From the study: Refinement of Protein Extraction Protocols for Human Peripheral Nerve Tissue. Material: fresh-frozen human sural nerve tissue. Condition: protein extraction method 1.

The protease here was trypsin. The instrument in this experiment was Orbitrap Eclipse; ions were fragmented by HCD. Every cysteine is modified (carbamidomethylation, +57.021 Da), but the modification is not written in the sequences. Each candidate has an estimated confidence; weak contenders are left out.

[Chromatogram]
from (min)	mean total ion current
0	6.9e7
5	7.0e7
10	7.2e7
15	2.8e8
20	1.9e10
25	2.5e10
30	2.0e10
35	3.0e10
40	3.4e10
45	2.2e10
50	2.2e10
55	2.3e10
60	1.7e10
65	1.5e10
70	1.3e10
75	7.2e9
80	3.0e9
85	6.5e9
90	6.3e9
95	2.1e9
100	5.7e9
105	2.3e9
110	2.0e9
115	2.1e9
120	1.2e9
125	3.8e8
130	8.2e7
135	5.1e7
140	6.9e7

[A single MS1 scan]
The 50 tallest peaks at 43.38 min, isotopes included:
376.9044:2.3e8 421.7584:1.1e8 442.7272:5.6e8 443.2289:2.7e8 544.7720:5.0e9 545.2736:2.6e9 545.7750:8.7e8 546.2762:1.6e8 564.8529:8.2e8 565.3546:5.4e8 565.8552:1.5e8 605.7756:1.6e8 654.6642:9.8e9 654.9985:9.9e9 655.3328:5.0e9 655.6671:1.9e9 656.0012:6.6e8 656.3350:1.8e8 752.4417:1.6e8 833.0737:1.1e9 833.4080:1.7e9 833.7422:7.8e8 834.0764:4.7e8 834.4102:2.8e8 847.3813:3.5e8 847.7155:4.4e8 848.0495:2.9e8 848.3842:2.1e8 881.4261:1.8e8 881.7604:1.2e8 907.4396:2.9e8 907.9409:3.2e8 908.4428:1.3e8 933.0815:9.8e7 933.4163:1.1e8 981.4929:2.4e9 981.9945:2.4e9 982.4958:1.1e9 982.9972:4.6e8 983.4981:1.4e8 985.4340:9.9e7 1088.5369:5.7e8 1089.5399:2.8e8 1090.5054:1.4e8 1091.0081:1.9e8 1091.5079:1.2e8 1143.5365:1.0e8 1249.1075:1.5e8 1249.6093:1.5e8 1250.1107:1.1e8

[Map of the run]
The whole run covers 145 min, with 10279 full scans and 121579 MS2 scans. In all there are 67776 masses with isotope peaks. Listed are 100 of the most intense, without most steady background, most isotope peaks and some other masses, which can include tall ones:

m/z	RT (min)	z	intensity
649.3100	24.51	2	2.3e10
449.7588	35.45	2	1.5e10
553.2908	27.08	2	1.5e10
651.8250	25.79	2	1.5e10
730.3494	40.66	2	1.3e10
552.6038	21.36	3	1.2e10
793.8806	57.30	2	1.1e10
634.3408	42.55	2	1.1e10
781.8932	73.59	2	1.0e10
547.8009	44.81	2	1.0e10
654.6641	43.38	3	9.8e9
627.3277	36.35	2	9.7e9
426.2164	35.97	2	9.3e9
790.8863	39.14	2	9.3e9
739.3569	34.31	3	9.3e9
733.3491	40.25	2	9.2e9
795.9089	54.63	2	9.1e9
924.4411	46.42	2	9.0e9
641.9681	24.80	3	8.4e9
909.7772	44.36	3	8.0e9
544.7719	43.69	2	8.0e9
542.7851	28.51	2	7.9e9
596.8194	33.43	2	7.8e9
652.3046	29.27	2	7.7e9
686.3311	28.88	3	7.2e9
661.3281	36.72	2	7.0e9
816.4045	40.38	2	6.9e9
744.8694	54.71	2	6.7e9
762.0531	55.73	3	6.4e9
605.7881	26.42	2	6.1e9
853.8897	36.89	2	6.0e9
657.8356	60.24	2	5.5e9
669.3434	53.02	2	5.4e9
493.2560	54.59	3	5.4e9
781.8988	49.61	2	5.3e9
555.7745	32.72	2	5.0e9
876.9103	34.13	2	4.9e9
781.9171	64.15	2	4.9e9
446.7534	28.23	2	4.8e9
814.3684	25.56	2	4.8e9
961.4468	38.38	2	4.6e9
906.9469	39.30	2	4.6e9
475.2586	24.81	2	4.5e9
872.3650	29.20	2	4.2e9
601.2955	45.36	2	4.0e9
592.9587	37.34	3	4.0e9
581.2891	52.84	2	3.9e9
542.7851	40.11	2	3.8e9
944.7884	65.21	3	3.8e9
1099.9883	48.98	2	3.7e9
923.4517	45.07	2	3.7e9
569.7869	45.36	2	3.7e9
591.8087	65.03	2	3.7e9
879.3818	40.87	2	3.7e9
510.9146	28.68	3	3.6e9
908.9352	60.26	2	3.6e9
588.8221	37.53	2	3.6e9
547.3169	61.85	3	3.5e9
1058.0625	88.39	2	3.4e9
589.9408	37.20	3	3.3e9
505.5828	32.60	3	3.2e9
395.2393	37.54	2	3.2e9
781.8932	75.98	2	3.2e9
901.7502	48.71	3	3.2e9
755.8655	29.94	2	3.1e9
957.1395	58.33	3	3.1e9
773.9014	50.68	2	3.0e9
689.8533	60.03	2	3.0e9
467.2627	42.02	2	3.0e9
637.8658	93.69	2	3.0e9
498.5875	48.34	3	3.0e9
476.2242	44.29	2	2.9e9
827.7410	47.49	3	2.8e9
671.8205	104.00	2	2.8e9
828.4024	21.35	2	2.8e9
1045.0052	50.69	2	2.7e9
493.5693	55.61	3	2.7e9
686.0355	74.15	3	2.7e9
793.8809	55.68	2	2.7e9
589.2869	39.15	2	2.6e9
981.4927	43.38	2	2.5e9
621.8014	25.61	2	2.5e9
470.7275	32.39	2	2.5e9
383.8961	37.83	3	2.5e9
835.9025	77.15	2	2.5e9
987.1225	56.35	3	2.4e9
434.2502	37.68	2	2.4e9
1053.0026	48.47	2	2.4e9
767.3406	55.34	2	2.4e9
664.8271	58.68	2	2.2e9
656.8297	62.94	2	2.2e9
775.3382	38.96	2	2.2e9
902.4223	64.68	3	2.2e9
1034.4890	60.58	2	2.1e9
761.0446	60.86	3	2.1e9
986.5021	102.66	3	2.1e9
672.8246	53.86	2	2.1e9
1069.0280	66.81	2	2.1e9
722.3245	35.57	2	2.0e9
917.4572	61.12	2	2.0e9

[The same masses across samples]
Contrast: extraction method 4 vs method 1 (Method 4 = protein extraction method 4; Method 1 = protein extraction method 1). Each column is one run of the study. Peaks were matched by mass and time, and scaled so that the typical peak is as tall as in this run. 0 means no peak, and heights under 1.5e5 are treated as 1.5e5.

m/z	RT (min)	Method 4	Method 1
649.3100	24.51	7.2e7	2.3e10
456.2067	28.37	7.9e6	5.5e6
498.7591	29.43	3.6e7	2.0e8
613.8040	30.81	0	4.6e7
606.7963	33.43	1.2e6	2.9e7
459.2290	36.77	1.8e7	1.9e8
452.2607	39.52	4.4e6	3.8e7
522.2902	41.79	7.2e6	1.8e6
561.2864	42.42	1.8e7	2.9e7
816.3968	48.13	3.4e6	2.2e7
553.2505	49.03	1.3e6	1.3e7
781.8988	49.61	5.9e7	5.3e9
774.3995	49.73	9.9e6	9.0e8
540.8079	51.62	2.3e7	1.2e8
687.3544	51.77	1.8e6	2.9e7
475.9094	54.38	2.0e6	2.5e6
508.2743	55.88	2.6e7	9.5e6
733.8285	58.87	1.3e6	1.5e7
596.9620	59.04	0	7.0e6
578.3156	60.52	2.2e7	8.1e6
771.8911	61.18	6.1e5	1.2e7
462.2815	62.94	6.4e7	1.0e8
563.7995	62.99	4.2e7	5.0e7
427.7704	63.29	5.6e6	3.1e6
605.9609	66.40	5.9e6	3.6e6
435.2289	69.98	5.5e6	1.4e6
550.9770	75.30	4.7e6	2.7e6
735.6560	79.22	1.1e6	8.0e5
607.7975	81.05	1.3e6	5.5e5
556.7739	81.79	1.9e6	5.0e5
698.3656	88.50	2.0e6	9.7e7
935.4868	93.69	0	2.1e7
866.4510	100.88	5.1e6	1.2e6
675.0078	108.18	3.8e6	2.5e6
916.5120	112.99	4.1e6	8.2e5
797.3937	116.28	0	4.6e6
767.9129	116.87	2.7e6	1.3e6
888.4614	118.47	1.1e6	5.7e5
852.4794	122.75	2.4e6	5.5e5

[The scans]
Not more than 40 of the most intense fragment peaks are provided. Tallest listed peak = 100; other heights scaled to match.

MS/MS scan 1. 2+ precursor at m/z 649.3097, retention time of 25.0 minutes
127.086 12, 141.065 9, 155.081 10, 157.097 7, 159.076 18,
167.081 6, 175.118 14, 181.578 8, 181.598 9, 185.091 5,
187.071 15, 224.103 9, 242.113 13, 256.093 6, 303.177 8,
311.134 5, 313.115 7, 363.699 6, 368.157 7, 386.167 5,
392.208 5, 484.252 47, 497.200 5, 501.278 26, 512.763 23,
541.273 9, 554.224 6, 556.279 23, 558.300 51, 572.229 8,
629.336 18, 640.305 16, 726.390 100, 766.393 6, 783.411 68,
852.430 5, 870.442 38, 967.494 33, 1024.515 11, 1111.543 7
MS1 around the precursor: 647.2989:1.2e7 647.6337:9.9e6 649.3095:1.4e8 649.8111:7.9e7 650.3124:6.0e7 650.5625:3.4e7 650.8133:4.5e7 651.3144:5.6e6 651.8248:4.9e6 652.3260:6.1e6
Top candidate: GESGPSGPAGPTGAR
Match confidence: 0.99
From: Collagen alpha-1(I) chain (COL1A1, P02452)
Peaks accounted for:
| m/z | ion |
|---|---|
| 726.390 | y8 |
| 783.411 | y9 |
| 558.300 | y6 |
| 484.252 | y11^2 |
| 870.442 | y10 |
| 967.494 | y11 |
| 501.278 | y5 |
| 556.279 | y13^2 |
| 512.763 | y12^2 |
| 629.336 | y7 |
| 159.076 | a2 |
| 640.305 | precursor-H2O^2 |
| 187.071 | b2 |
| 175.118 | y1 |
| 242.113 | int SGP |
| 127.086 | int GP-CO |
| 1024.515 | y12 |
| 155.081 | int GP |
| 224.103 | int SGP-H2O |
| 541.273 | y6-NH3 |
| 303.177 | y3 |
| 572.229 | b7 |
| 1111.543 | y13 |
| 157.097 | int PS-CO |
| 313.115 | b4-H2O |
| 554.224 | b7-H2O |
| 363.699 | y8^2 |
| 256.093 | b3-H2O |
| 167.081 | int PS-H2O |
| 185.091 | int PS |
| 852.430 | y10-H2O |
| 497.200 | b6-H2O |
| 392.208 | y9^2 |

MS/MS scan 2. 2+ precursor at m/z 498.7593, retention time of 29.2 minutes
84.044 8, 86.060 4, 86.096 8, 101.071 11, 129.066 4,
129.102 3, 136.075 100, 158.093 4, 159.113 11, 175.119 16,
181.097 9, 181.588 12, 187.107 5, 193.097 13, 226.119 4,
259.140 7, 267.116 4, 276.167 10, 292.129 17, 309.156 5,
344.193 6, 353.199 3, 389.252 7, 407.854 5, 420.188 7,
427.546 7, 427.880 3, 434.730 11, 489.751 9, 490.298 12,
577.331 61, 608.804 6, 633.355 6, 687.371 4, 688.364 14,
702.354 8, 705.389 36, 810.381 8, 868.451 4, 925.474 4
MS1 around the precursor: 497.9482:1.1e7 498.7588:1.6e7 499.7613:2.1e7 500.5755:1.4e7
Top candidate: AGYQSTLTR
Match confidence: 0.99
From: Fibrillin-1 (FBN1, P35555)
Peaks accounted for:
| m/z | ion |
|---|---|
| 136.075 | imm(Y) |
| 577.331 | y5 |
| 705.389 | y6 |
| 292.129 | b3 |
| 175.119 | y1 |
| 688.364 | y6-NH3 |
| 490.298 | y4 |
| 434.730 | y7^2 |
| 101.071 | a2 |
| 276.167 | y2 |
| 489.751 | precursor-H2O^2 |
| 86.096 | imm(L/I) |
| 84.044 | imm(Q-NH3) |
| 259.140 | y2-NH3 |
| 420.188 | b4 |
| 389.252 | y3 |
| 344.193 | y6-H2O^2 |
| 925.474 | y8 |
| 158.093 | y1-NH3 |
| 129.066 | b2 |
| 868.451 | y7 |
| 353.199 | y6^2 |

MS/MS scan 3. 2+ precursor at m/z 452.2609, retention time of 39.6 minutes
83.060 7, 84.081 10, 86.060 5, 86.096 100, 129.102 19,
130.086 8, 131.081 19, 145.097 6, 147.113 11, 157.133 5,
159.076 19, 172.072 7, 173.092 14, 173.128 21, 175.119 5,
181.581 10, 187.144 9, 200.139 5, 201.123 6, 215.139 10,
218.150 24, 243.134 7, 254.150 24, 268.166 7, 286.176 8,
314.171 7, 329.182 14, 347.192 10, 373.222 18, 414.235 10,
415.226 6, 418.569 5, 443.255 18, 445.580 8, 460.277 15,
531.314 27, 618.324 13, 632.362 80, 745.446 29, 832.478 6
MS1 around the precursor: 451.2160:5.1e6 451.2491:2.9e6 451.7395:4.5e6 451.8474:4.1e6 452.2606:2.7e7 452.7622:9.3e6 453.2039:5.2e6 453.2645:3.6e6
Top candidate: ASITALEAK
Match confidence: 0.99
From: Myosin-9 (MYH9, P35579)
Peaks accounted for:
| m/z | ion |
|---|---|
| 86.096 | imm(L/I) |
| 632.362 | y6 |
| 745.446 | y7 |
| 531.314 | y5 |
| 218.150 | y2 |
| 254.150 | b3-H2O |
| 131.081 | a2 |
| 159.076 | b2 |
| 129.102 | y1-H2O |
| 373.222 | y7^2 |
| 443.255 | precursor-H2O^2 |
| 460.277 | y4 |
| 173.092 | int TA |
| 329.182 | y3-H2O |
| 147.113 | y1 |
| 347.192 | y3 |
| 84.081 | imm(K-NH3) |
| 215.139 | int IT |
| 187.144 | int IT-CO |
| 286.176 | int ITA |
| 130.086 | y1-NH3 |
| 243.134 | int LE |
| 314.171 | int ALE |
| 268.166 | int ITA-H2O |
| 201.123 | y2-NH3 |
| 832.478 | y8 |
| 145.097 | int TA-CO |
| 200.139 | y2-H2O |

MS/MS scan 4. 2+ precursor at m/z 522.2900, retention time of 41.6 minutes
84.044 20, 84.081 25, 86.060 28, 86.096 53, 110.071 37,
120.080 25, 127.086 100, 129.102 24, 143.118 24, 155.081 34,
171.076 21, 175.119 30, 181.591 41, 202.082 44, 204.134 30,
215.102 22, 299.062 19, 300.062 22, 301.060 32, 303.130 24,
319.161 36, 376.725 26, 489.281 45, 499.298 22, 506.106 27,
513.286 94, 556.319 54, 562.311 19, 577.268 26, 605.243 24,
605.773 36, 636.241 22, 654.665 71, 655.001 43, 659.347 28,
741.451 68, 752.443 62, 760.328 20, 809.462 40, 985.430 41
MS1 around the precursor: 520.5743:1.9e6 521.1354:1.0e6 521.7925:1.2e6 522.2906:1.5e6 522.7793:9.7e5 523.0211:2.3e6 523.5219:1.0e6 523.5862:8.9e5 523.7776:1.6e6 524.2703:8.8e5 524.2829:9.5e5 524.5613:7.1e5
Top candidate: SNTPILVDGK
Match confidence: 0.90
From: Glucose-6-phosphate isomerase (GPI, P06744)
Peaks accounted for:
| m/z | ion |
|---|---|
| 513.286 | precursor-H2O^2 |
| 741.451 | y7 |
| 86.096 | imm(L/I) |
| 202.082 | b2 |
| 319.161 | y3 |
| 204.134 | y2 |
| 84.081 | imm(K-NH3) |
| 129.102 | y1-H2O |
| 303.130 | b3 |

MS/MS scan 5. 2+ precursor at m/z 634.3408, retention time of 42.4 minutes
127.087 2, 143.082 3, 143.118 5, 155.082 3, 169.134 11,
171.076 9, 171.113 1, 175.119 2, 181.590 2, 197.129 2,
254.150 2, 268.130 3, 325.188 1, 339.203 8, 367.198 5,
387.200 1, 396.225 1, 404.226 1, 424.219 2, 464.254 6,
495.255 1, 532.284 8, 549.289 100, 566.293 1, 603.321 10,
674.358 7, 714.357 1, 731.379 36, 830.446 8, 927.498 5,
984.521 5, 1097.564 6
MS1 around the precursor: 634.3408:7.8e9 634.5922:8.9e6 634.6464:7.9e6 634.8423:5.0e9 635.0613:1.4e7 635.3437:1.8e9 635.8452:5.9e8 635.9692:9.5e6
Top candidate: QLPPSAATVNNR
Match confidence: 0.90
From: Spermatogenesis-associated protein 20 (SPATA20, Q8TB22)
Peaks accounted for:
| m/z | ion |
|---|---|
| 603.321 | y5 |
| 339.203 | b3 |
| 674.358 | y6 |
| 175.119 | y1 |

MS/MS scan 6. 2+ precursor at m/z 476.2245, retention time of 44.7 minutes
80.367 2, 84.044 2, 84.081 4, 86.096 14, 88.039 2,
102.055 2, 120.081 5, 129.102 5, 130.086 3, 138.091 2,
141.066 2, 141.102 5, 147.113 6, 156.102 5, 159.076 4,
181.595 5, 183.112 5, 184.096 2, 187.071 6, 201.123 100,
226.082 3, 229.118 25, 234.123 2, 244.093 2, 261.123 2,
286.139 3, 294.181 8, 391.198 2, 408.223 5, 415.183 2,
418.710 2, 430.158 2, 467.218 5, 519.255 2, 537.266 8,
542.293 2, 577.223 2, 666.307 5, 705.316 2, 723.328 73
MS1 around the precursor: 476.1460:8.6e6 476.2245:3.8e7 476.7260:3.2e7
Top candidate: DLGEENFK
Match confidence: 0.99
From: Albumin (ALB, P02768)
Peaks accounted for:
| m/z | ion |
|---|---|
| 201.123 | a2 |
| 723.328 | y6 |
| 229.118 | b2 |
| 86.096 | imm(L/I) |
| 294.181 | y2 |
| 537.266 | y4 |
| 187.071 | int GE |
| 147.113 | y1 |
| 120.081 | imm(F) |
| 666.307 | y5 |
| 129.102 | y1-H2O |
| 467.218 | precursor-H2O^2 |
| 408.223 | y3 |
| 84.081 | imm(K-NH3) |
| 159.076 | int GE-CO |
| 130.086 | y1-NH3 |
| 226.082 | int EN-H2O |
| 286.139 | b3 |
| 415.183 | b4 |
| 244.093 | int EN |
| 102.055 | imm(E) |
| 519.255 | y4-H2O |
| 418.710 | y7^2 |
| 705.316 | y6-H2O |
| 430.158 | int GEEN |
| 88.039 | a1 |
| 84.044 | imm(E-H2O) |
| 391.198 | y3-NH3 |

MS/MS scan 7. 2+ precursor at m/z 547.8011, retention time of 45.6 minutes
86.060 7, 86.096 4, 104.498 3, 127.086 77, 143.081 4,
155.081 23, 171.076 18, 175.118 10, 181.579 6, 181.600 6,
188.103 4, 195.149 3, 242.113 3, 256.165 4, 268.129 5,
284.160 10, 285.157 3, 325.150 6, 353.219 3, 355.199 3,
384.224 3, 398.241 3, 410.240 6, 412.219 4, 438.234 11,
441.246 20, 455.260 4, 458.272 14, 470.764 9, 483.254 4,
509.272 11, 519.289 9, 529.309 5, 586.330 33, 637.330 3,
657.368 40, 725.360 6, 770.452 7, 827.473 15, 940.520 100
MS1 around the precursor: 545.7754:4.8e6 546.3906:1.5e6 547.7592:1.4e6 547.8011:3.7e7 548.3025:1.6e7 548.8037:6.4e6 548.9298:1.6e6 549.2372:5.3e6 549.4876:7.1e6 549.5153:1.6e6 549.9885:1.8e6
Top candidate: GPP(ox)GLAGAP(ox)GLR
Match confidence: 0.75
From: Collagen alpha-1(III) chain (COL3A1, P02461), if the peptide is right
Peaks accounted for:
| m/z | ion |
|---|---|
| 940.520 | y10 |
| 127.086 | a2 |
| 657.368 | y7 |
| 586.330 | y6 |
| 155.081 | b2 |
| 441.246 | y4-NH3 |
| 171.076 | int P(ox)G |
| 827.473 | y9 |
| 458.272 | y4 |
| 509.272 | b6 |
| 438.234 | b5 |
| 284.160 | int P(ox)GL |
| 175.118 | y1 |
| 519.289 | y11^2 |
| 470.764 | y10^2 |
| 770.452 | y8 |
| 410.240 | a5 |
| 325.150 | b4 |
| 268.129 | b3 |
| 529.309 | y5 |
| 86.096 | imm(L/I) |
| 483.254 | int P(ox)GLAGA |
| 143.081 | int P(ox)G-CO |
| 412.219 | int P(ox)GLAG |
| 637.330 | b8 |
| 355.199 | int P(ox)GLA |
| 285.157 | y6-NH3^2 |
| 242.113 | int GAP(ox) |

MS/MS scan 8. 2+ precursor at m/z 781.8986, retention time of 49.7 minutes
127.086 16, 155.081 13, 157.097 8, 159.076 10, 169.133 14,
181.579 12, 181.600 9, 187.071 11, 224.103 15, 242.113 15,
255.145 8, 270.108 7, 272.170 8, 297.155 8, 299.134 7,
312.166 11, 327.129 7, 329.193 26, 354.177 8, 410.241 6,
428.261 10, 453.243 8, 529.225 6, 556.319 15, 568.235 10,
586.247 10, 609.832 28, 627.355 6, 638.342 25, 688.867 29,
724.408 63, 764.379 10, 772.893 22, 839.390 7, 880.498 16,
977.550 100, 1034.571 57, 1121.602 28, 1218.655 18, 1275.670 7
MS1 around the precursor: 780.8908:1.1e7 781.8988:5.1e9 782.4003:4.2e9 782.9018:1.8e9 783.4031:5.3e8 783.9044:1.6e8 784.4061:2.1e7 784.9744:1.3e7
Top candidate: GETGPSGPVGPAGAVGPR
Match confidence: 0.99
From: Collagen alpha-2(I) chain (COL1A2, P08123)
Peaks accounted for:
| m/z | ion |
|---|---|
| 977.550 | y11 |
| 724.408 | y8 |
| 1034.571 | y12 |
| 688.867 | y16^2 |
| 609.832 | y14^2 |
| 1121.602 | y13 |
| 329.193 | y3 |
| 638.342 | y15^2 |
| 772.893 | precursor-H2O^2 |
| 1218.655 | y14 |
| 127.086 | int GP-CO |
| 880.498 | y10 |
| 242.113 | int GPS |
| 224.103 | int GPS-H2O |
| 556.319 | y6 |
| 155.081 | int GP |
| 187.071 | b2 |
| 312.166 | y3-NH3 |
| 159.076 | a2 |
| 586.247 | b7 |
| 428.261 | y4 |
| 568.235 | b7-H2O |
| 297.155 | int PAGA |
| 157.097 | int VG |
| 272.170 | y2 |
| 453.243 | int PAGAVG |
| 255.145 | y2-NH3 |
| 299.134 | int GPSG |
| 839.390 | b10 |
| 270.108 | b3-H2O |
| 1275.670 | y15 |
| 327.129 | b4-H2O |
| 529.225 | b6 |
| 627.355 | y7 |

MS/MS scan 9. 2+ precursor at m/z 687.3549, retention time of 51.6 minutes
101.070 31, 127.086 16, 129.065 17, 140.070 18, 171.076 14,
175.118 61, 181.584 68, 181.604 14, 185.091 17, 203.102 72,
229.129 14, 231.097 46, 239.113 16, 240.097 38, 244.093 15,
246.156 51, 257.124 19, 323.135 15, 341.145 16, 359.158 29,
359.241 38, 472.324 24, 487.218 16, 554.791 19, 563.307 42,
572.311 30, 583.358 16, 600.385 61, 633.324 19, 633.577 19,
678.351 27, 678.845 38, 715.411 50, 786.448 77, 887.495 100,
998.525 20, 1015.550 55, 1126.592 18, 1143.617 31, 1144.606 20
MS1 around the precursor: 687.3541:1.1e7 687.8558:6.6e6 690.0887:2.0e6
Top candidate: TEQQTADQLLAR
Match confidence: 0.99
From: Laminin subunit gamma-1 (LAMC1, P11047)
Peaks accounted for:
| m/z | ion |
|---|---|
| 887.495 | y8 |
| 786.448 | y7 |
| 203.102 | a2 |
| 175.118 | y1 |
| 600.385 | y5 |
| 1015.550 | y9 |
| 246.156 | y2 |
| 715.411 | y6 |
| 231.097 | b2 |
| 563.307 | y10-H2O^2 |
| 678.845 | precursor-NH3^2 |
| 359.241 | y3 |
| 101.070 | imm(Q) |
| 1143.617 | y10 |
| 572.311 | y10^2 |
| 359.158 | b3 |
| 678.351 | precursor-H2O^2 |
| 472.324 | y4 |
| 998.525 | y9-NH3 |
| 257.124 | int QQ |
| 1126.592 | y10-NH3 |
| 341.145 | b3-H2O |
| 583.358 | y5-NH3 |
| 487.218 | b4 |
| 244.093 | int DQ |
| 229.129 | y2-NH3 |

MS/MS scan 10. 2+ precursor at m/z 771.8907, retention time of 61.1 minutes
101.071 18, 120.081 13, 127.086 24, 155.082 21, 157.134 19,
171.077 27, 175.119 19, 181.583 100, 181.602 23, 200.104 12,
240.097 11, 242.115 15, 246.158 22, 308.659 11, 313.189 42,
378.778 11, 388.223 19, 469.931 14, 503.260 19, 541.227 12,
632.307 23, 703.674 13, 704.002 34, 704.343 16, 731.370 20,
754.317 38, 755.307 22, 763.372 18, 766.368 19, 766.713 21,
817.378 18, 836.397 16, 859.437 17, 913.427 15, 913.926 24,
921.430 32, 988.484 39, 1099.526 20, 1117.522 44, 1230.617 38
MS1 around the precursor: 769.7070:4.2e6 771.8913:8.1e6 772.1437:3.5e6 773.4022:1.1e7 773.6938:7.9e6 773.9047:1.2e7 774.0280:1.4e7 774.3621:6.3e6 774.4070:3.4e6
Top candidate: IAQLEEQVEQEAR
Match confidence: 0.99
From: Myosin-11 (MYH11, P35749)
Peaks accounted for:
| m/z | ion |
|---|---|
| 1117.522 | y9 |
| 313.189 | b3 |
| 988.484 | y8 |
| 1230.617 | y10 |
| 632.307 | y5 |
| 246.158 | y2 |
| 731.370 | y6 |
| 1099.526 | y9-H2O |
| 175.119 | y1 |
| 503.260 | y4 |
| 157.134 | a2 |
| 763.372 | precursor-NH3^2 |
| 101.071 | imm(Q) |
| 859.437 | y7 |

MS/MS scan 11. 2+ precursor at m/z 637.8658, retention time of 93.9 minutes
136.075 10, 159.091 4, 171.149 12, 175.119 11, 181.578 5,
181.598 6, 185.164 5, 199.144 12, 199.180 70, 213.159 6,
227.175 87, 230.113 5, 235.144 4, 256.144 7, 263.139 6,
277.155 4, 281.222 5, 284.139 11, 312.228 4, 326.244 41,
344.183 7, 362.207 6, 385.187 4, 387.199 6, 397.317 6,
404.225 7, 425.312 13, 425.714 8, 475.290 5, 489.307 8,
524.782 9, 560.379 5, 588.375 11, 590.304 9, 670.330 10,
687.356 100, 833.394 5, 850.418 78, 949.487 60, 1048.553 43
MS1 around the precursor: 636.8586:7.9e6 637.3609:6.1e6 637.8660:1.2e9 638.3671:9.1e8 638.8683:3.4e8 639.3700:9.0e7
Top candidate: LLVVYPWTQR
Match confidence: 0.99
From: Hemoglobin subunit beta (HBB, P68871) (or a close relative)
Peaks accounted for:
| m/z | ion |
|---|---|
| 687.356 | y5 |
| 227.175 | b2 |
| 850.418 | y6 |
| 199.180 | a2 |
| 949.487 | y7 |
| 1048.553 | y8 |
| 326.244 | b3 |
| 425.312 | b4 |
| 199.144 | int VV |
| 171.149 | int VV-CO |
| 284.139 | int PW |
| 588.375 | b5 |
| 175.119 | y1 |
| 136.075 | imm(Y) |
| 670.330 | y5-NH3 |
| 524.782 | y8^2 |
| 590.304 | y4 |
| 425.714 | y6^2 |
| 256.144 | int PW-CO |
| 344.183 | y5^2 |
| 404.225 | y3 |
| 362.207 | int VVY |
| 213.159 | int LV |
| 387.199 | y3-NH3 |
| 397.317 | a4 |
| 263.139 | int VY |
| 833.394 | y6-NH3 |
| 230.113 | int TQ |
| 560.379 | a5 |
| 185.164 | int LV-CO |
| 475.290 | int LVVY |
| 385.187 | int PWT |
| 312.228 | int LVV |
| 235.144 | int VY-CO |
| 159.091 | imm(W) |

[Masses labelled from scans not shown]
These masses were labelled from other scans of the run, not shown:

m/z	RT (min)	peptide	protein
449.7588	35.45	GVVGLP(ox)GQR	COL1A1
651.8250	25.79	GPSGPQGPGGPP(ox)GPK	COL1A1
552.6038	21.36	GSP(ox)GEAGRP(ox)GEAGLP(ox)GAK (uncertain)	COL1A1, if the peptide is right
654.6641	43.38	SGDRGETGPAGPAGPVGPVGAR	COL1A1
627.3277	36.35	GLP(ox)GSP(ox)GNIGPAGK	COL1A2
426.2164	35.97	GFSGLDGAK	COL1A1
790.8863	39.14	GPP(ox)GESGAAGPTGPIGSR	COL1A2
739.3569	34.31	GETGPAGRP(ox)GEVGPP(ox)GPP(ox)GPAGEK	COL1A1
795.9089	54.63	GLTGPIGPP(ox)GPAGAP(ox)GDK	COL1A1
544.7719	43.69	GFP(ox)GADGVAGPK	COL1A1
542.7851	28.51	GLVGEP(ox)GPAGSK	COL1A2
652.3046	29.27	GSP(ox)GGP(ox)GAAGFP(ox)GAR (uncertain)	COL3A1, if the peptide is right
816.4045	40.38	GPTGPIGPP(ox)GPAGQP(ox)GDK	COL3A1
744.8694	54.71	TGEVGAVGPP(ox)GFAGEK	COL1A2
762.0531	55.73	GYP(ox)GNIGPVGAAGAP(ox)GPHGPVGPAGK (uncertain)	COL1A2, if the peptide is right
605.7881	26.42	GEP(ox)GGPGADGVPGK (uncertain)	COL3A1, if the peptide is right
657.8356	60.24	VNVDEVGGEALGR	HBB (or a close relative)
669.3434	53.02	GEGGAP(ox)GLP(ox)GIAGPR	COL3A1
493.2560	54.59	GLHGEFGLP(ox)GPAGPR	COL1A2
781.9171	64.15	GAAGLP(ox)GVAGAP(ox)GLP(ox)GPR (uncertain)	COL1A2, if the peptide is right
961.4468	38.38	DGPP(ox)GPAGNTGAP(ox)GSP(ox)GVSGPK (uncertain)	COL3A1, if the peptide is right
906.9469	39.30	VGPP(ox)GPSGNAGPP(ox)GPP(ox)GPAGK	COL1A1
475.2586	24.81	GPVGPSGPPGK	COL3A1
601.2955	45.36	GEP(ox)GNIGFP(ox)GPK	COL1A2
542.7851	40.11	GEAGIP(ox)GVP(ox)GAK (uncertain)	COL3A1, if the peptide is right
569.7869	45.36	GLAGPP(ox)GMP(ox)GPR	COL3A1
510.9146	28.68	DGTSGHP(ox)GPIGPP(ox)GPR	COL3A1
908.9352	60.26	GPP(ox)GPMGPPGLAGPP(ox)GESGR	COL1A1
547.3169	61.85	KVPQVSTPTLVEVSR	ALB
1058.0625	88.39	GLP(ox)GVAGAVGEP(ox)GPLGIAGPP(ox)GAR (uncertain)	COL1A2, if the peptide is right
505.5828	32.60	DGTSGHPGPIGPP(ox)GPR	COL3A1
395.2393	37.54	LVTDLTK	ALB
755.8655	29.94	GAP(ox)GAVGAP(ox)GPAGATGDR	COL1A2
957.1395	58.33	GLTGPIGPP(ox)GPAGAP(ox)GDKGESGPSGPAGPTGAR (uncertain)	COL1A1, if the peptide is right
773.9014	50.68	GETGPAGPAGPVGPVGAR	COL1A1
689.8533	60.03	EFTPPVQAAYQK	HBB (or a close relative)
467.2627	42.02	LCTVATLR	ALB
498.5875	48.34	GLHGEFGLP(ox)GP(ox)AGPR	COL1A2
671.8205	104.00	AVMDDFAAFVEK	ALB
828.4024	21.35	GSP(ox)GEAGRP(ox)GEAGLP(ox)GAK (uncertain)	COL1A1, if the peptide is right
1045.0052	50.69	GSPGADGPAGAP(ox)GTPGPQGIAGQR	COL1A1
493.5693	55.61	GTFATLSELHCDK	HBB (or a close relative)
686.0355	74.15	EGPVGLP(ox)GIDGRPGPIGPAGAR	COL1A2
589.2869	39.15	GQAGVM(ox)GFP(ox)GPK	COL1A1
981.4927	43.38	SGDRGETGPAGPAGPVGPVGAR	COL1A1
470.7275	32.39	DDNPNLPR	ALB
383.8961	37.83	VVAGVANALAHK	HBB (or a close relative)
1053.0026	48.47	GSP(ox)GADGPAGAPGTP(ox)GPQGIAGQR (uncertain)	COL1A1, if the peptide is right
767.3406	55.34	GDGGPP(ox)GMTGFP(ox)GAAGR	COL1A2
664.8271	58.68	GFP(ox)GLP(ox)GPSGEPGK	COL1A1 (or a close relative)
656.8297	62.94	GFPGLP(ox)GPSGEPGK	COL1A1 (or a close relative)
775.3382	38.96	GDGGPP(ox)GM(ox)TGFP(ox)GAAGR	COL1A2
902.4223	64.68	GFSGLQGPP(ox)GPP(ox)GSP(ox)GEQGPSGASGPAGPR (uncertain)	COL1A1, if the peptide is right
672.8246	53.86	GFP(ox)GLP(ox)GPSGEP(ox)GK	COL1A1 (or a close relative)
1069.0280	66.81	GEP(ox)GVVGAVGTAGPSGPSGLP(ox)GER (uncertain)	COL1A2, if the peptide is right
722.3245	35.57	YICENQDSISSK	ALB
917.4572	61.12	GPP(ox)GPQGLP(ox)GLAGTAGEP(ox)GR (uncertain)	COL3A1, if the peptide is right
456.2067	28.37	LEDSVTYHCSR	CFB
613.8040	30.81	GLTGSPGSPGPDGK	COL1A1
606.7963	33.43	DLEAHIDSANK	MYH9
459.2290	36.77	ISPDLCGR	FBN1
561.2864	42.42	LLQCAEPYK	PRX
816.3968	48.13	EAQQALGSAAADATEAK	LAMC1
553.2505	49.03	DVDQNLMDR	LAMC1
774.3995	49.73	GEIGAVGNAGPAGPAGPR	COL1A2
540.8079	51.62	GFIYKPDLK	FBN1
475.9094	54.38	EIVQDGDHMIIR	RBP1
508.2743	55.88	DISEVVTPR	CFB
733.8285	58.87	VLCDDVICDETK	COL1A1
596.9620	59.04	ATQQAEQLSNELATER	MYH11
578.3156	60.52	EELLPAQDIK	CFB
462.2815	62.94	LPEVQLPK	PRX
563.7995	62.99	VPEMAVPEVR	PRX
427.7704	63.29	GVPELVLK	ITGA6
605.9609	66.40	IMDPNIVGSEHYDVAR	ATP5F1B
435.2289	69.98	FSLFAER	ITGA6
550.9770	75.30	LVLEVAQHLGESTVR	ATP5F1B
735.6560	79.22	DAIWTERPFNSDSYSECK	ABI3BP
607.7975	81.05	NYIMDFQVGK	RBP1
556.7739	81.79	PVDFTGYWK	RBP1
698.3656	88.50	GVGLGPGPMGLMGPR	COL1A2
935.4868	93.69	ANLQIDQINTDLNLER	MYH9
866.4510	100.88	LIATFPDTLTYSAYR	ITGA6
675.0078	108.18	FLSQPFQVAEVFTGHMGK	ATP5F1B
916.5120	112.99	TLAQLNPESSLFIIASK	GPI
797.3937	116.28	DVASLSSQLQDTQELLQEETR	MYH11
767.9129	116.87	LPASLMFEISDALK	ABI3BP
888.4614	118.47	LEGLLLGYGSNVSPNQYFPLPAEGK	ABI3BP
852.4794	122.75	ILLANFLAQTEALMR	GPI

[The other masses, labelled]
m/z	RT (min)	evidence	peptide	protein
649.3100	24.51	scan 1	GESGPSGPAGPTGAR	COL1A1
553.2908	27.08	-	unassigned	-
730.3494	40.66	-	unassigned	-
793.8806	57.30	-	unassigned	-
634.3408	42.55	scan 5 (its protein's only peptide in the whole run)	QLPPSAATVNNR	SPATA20 (rests on one peptide)
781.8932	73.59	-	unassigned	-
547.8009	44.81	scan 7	GPP(ox)GLAGAP(ox)GLR (uncertain)	COL3A1, if the peptide is right
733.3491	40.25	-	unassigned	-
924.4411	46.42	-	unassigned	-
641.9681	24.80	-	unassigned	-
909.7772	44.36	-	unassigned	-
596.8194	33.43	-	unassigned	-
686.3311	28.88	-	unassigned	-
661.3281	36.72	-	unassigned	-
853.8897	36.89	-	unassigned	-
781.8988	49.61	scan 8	GETGPSGPVGPAGAVGPR	COL1A2
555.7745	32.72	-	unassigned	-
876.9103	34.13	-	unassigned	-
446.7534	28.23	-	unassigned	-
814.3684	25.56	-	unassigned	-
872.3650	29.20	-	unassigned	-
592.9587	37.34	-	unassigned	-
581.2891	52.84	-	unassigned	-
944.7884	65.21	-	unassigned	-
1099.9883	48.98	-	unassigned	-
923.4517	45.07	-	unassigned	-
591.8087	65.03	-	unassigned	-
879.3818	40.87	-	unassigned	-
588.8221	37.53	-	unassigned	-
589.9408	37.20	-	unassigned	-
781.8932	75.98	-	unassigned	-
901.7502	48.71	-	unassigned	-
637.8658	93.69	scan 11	LLVVYPWTQR	HBB (or a close relative)
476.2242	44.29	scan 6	DLGEENFK	ALB
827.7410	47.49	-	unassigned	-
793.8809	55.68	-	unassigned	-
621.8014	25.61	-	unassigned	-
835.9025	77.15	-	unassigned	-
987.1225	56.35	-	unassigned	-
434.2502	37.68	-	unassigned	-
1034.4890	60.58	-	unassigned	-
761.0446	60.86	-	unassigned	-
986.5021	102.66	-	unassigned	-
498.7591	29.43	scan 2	AGYQSTLTR	FBN1
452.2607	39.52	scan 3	ASITALEAK	MYH9
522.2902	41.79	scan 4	SNTPILVDGK	GPI
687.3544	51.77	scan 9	TEQQTADQLLAR	LAMC1
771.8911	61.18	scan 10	IAQLEEQVEQEAR	MYH11

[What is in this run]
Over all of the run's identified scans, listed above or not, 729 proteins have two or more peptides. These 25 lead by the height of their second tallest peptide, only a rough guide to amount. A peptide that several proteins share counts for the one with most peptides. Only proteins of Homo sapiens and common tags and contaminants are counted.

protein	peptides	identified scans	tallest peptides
Collagen alpha-1(I) chain (COL1A1, P02452)	108	427	2.3e10 1.5e10 1.5e10
Collagen alpha-2(I) chain (COL1A2, P08123)	89	276	9.7e9 9.3e9 7.9e9
Collagen alpha-1(III) chain (COL3A1, P02461)	57	263	1.0e10 7.7e9 6.9e9
Hemoglobin subunit beta (HBB, P68871)	53	339	5.5e9 3.9e9 3.0e9
Albumin (ALB, P02768)	166	631	3.6e9 3.5e9 3.2e9
Hemoglobin subunit alpha (HBA1, P69905)	54	302	4.7e9 2.2e9 2.0e9
Immunoglobulin gamma-1 heavy chain (P0DOX5) (or a close relative)	33	100	1.2e9 1.0e9 6.9e8
Apolipoprotein D (APOD, P05090)	9	31	7.0e8 4.5e8 3.1e8
Vimentin (VIM, P08670)	66	200	5.2e8 4.4e8 4.3e8
Protease 1 (P15636, Achromobacter lyticus), a common contaminant	31	62	6.5e8 4.2e8 3.7e8
Actin, cytoplasmic 2 (ACTG1, P63261)	28	95	4.5e8 4.0e8 3.9e8
Lumican (LUM, P51884)	26	73	3.6e8 3.4e8 2.5e8
Myelin protein P0 (MPZ, P25189)	16	41	3.6e8 3.2e8 2.9e8
Immunoglobulin kappa light chain (P0DOX7)	17	62	8.4e8 2.5e8 1.8e8
Decorin (DCN, P07585)	26	57	3.4e8 2.3e8 1.3e8
Immunoglobulin heavy constant gamma 2 (IGHG2, P01859)	13	40	4.3e8 2.1e8 6.3e7
Fibrillin-1 (FBN1, P35555)	110	180	2.0e8 1.9e8 1.4e8
Fibrinogen alpha chain (FGA, P02671)	39	110	2.8e8 1.8e8 1.8e8
Apolipoprotein A-I (APOA1, P02647)	27	65	3.2e8 1.8e8 1.8e8
Fibrinogen gamma chain (FGG, P02679)	38	80	1.9e8 1.5e8 1.5e8
Neuroblast differentiation-associated protein AHNAK (AHNAK, Q09666)	209	259	1.4e8 1.4e8 1.2e8
Myelin P2 protein (PMP2, P02689)	5	9	1.5e8 1.4e8 6.0e7
Serotransferrin (TF, P02787)	43	84	1.4e8 1.3e8 1.0e8
Alpha-1-acid glycoprotein 1 (ORM1, P02763)	15	40	2.7e8 1.2e8 1.2e8
Trypsin (P00761, Sus scrofa), a common contaminant	12	26	3.1e9 1.1e8 6.1e7

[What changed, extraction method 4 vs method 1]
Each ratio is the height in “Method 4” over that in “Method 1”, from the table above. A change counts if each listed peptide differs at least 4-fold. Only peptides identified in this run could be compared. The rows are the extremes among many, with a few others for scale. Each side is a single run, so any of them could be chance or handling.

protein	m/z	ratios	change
Glucose-6-phosphate isomerase (GPI, P06744)	522.2902, 916.5120, 852.4794	4, 5, 4.4	more in Method 4
Integrin alpha-6 (ITGA6, P23229)	427.7704, 435.2289, 866.4510	1.8, 3.9, 4.2	not clearly different
Complement factor B (CFB, P00751)	508.2743, 578.3156, 456.2067	2.7, 2.7, 1.4	not clearly different
Retinol-binding protein 1 (RBP1, P09455)	475.9094, 607.7975, 556.7739	0.8, 2.4, 3.8	not clearly different
Target of Nesh-SH3 (ABI3BP, Q7Z7G0)	767.9129, 735.6560, 888.4614	2.1, 1.4, 1.9	not clearly different
ATP synthase F(1) complex subunit beta, mitochondrial (ATP5F1B, P06576)	605.9609, 550.9770, 675.0078	1.6, 1.7, 1.52	not clearly different
Periaxin (PRX, Q9BXM0)	462.2815, 563.7995, 561.2864	0.64, 0.84, 0.62	not clearly different
Fibrillin-1 (FBN1, P35555)	498.7591, 459.2290, 540.8079	0.18, 0.095, 0.19	less in Method 4
Laminin subunit gamma-1 (LAMC1, P11047)	687.3544, 816.3968, 553.2505	0.062, 0.15, 0.1	less in Method 4
Myosin-9 (MYH9, P35579)	452.2607, 606.7963, 935.4868	0.12, 0.041, under 0.0071	less in Method 4
Myosin-11 (MYH11, P35749)	771.8911, 596.9620, 797.3937	0.051, under 0.021, under 0.033	less in Method 4
Collagen alpha-2(I) chain (COL1A2, P08123)	781.8988, 774.3995, 698.3656	0.011, 0.011, 0.021	less in Method 4
Collagen alpha-1(I) chain (COL1A1, P02452)	649.3100, 613.8040, 733.8285	0.0031, under 0.0033, 0.087	less in Method 4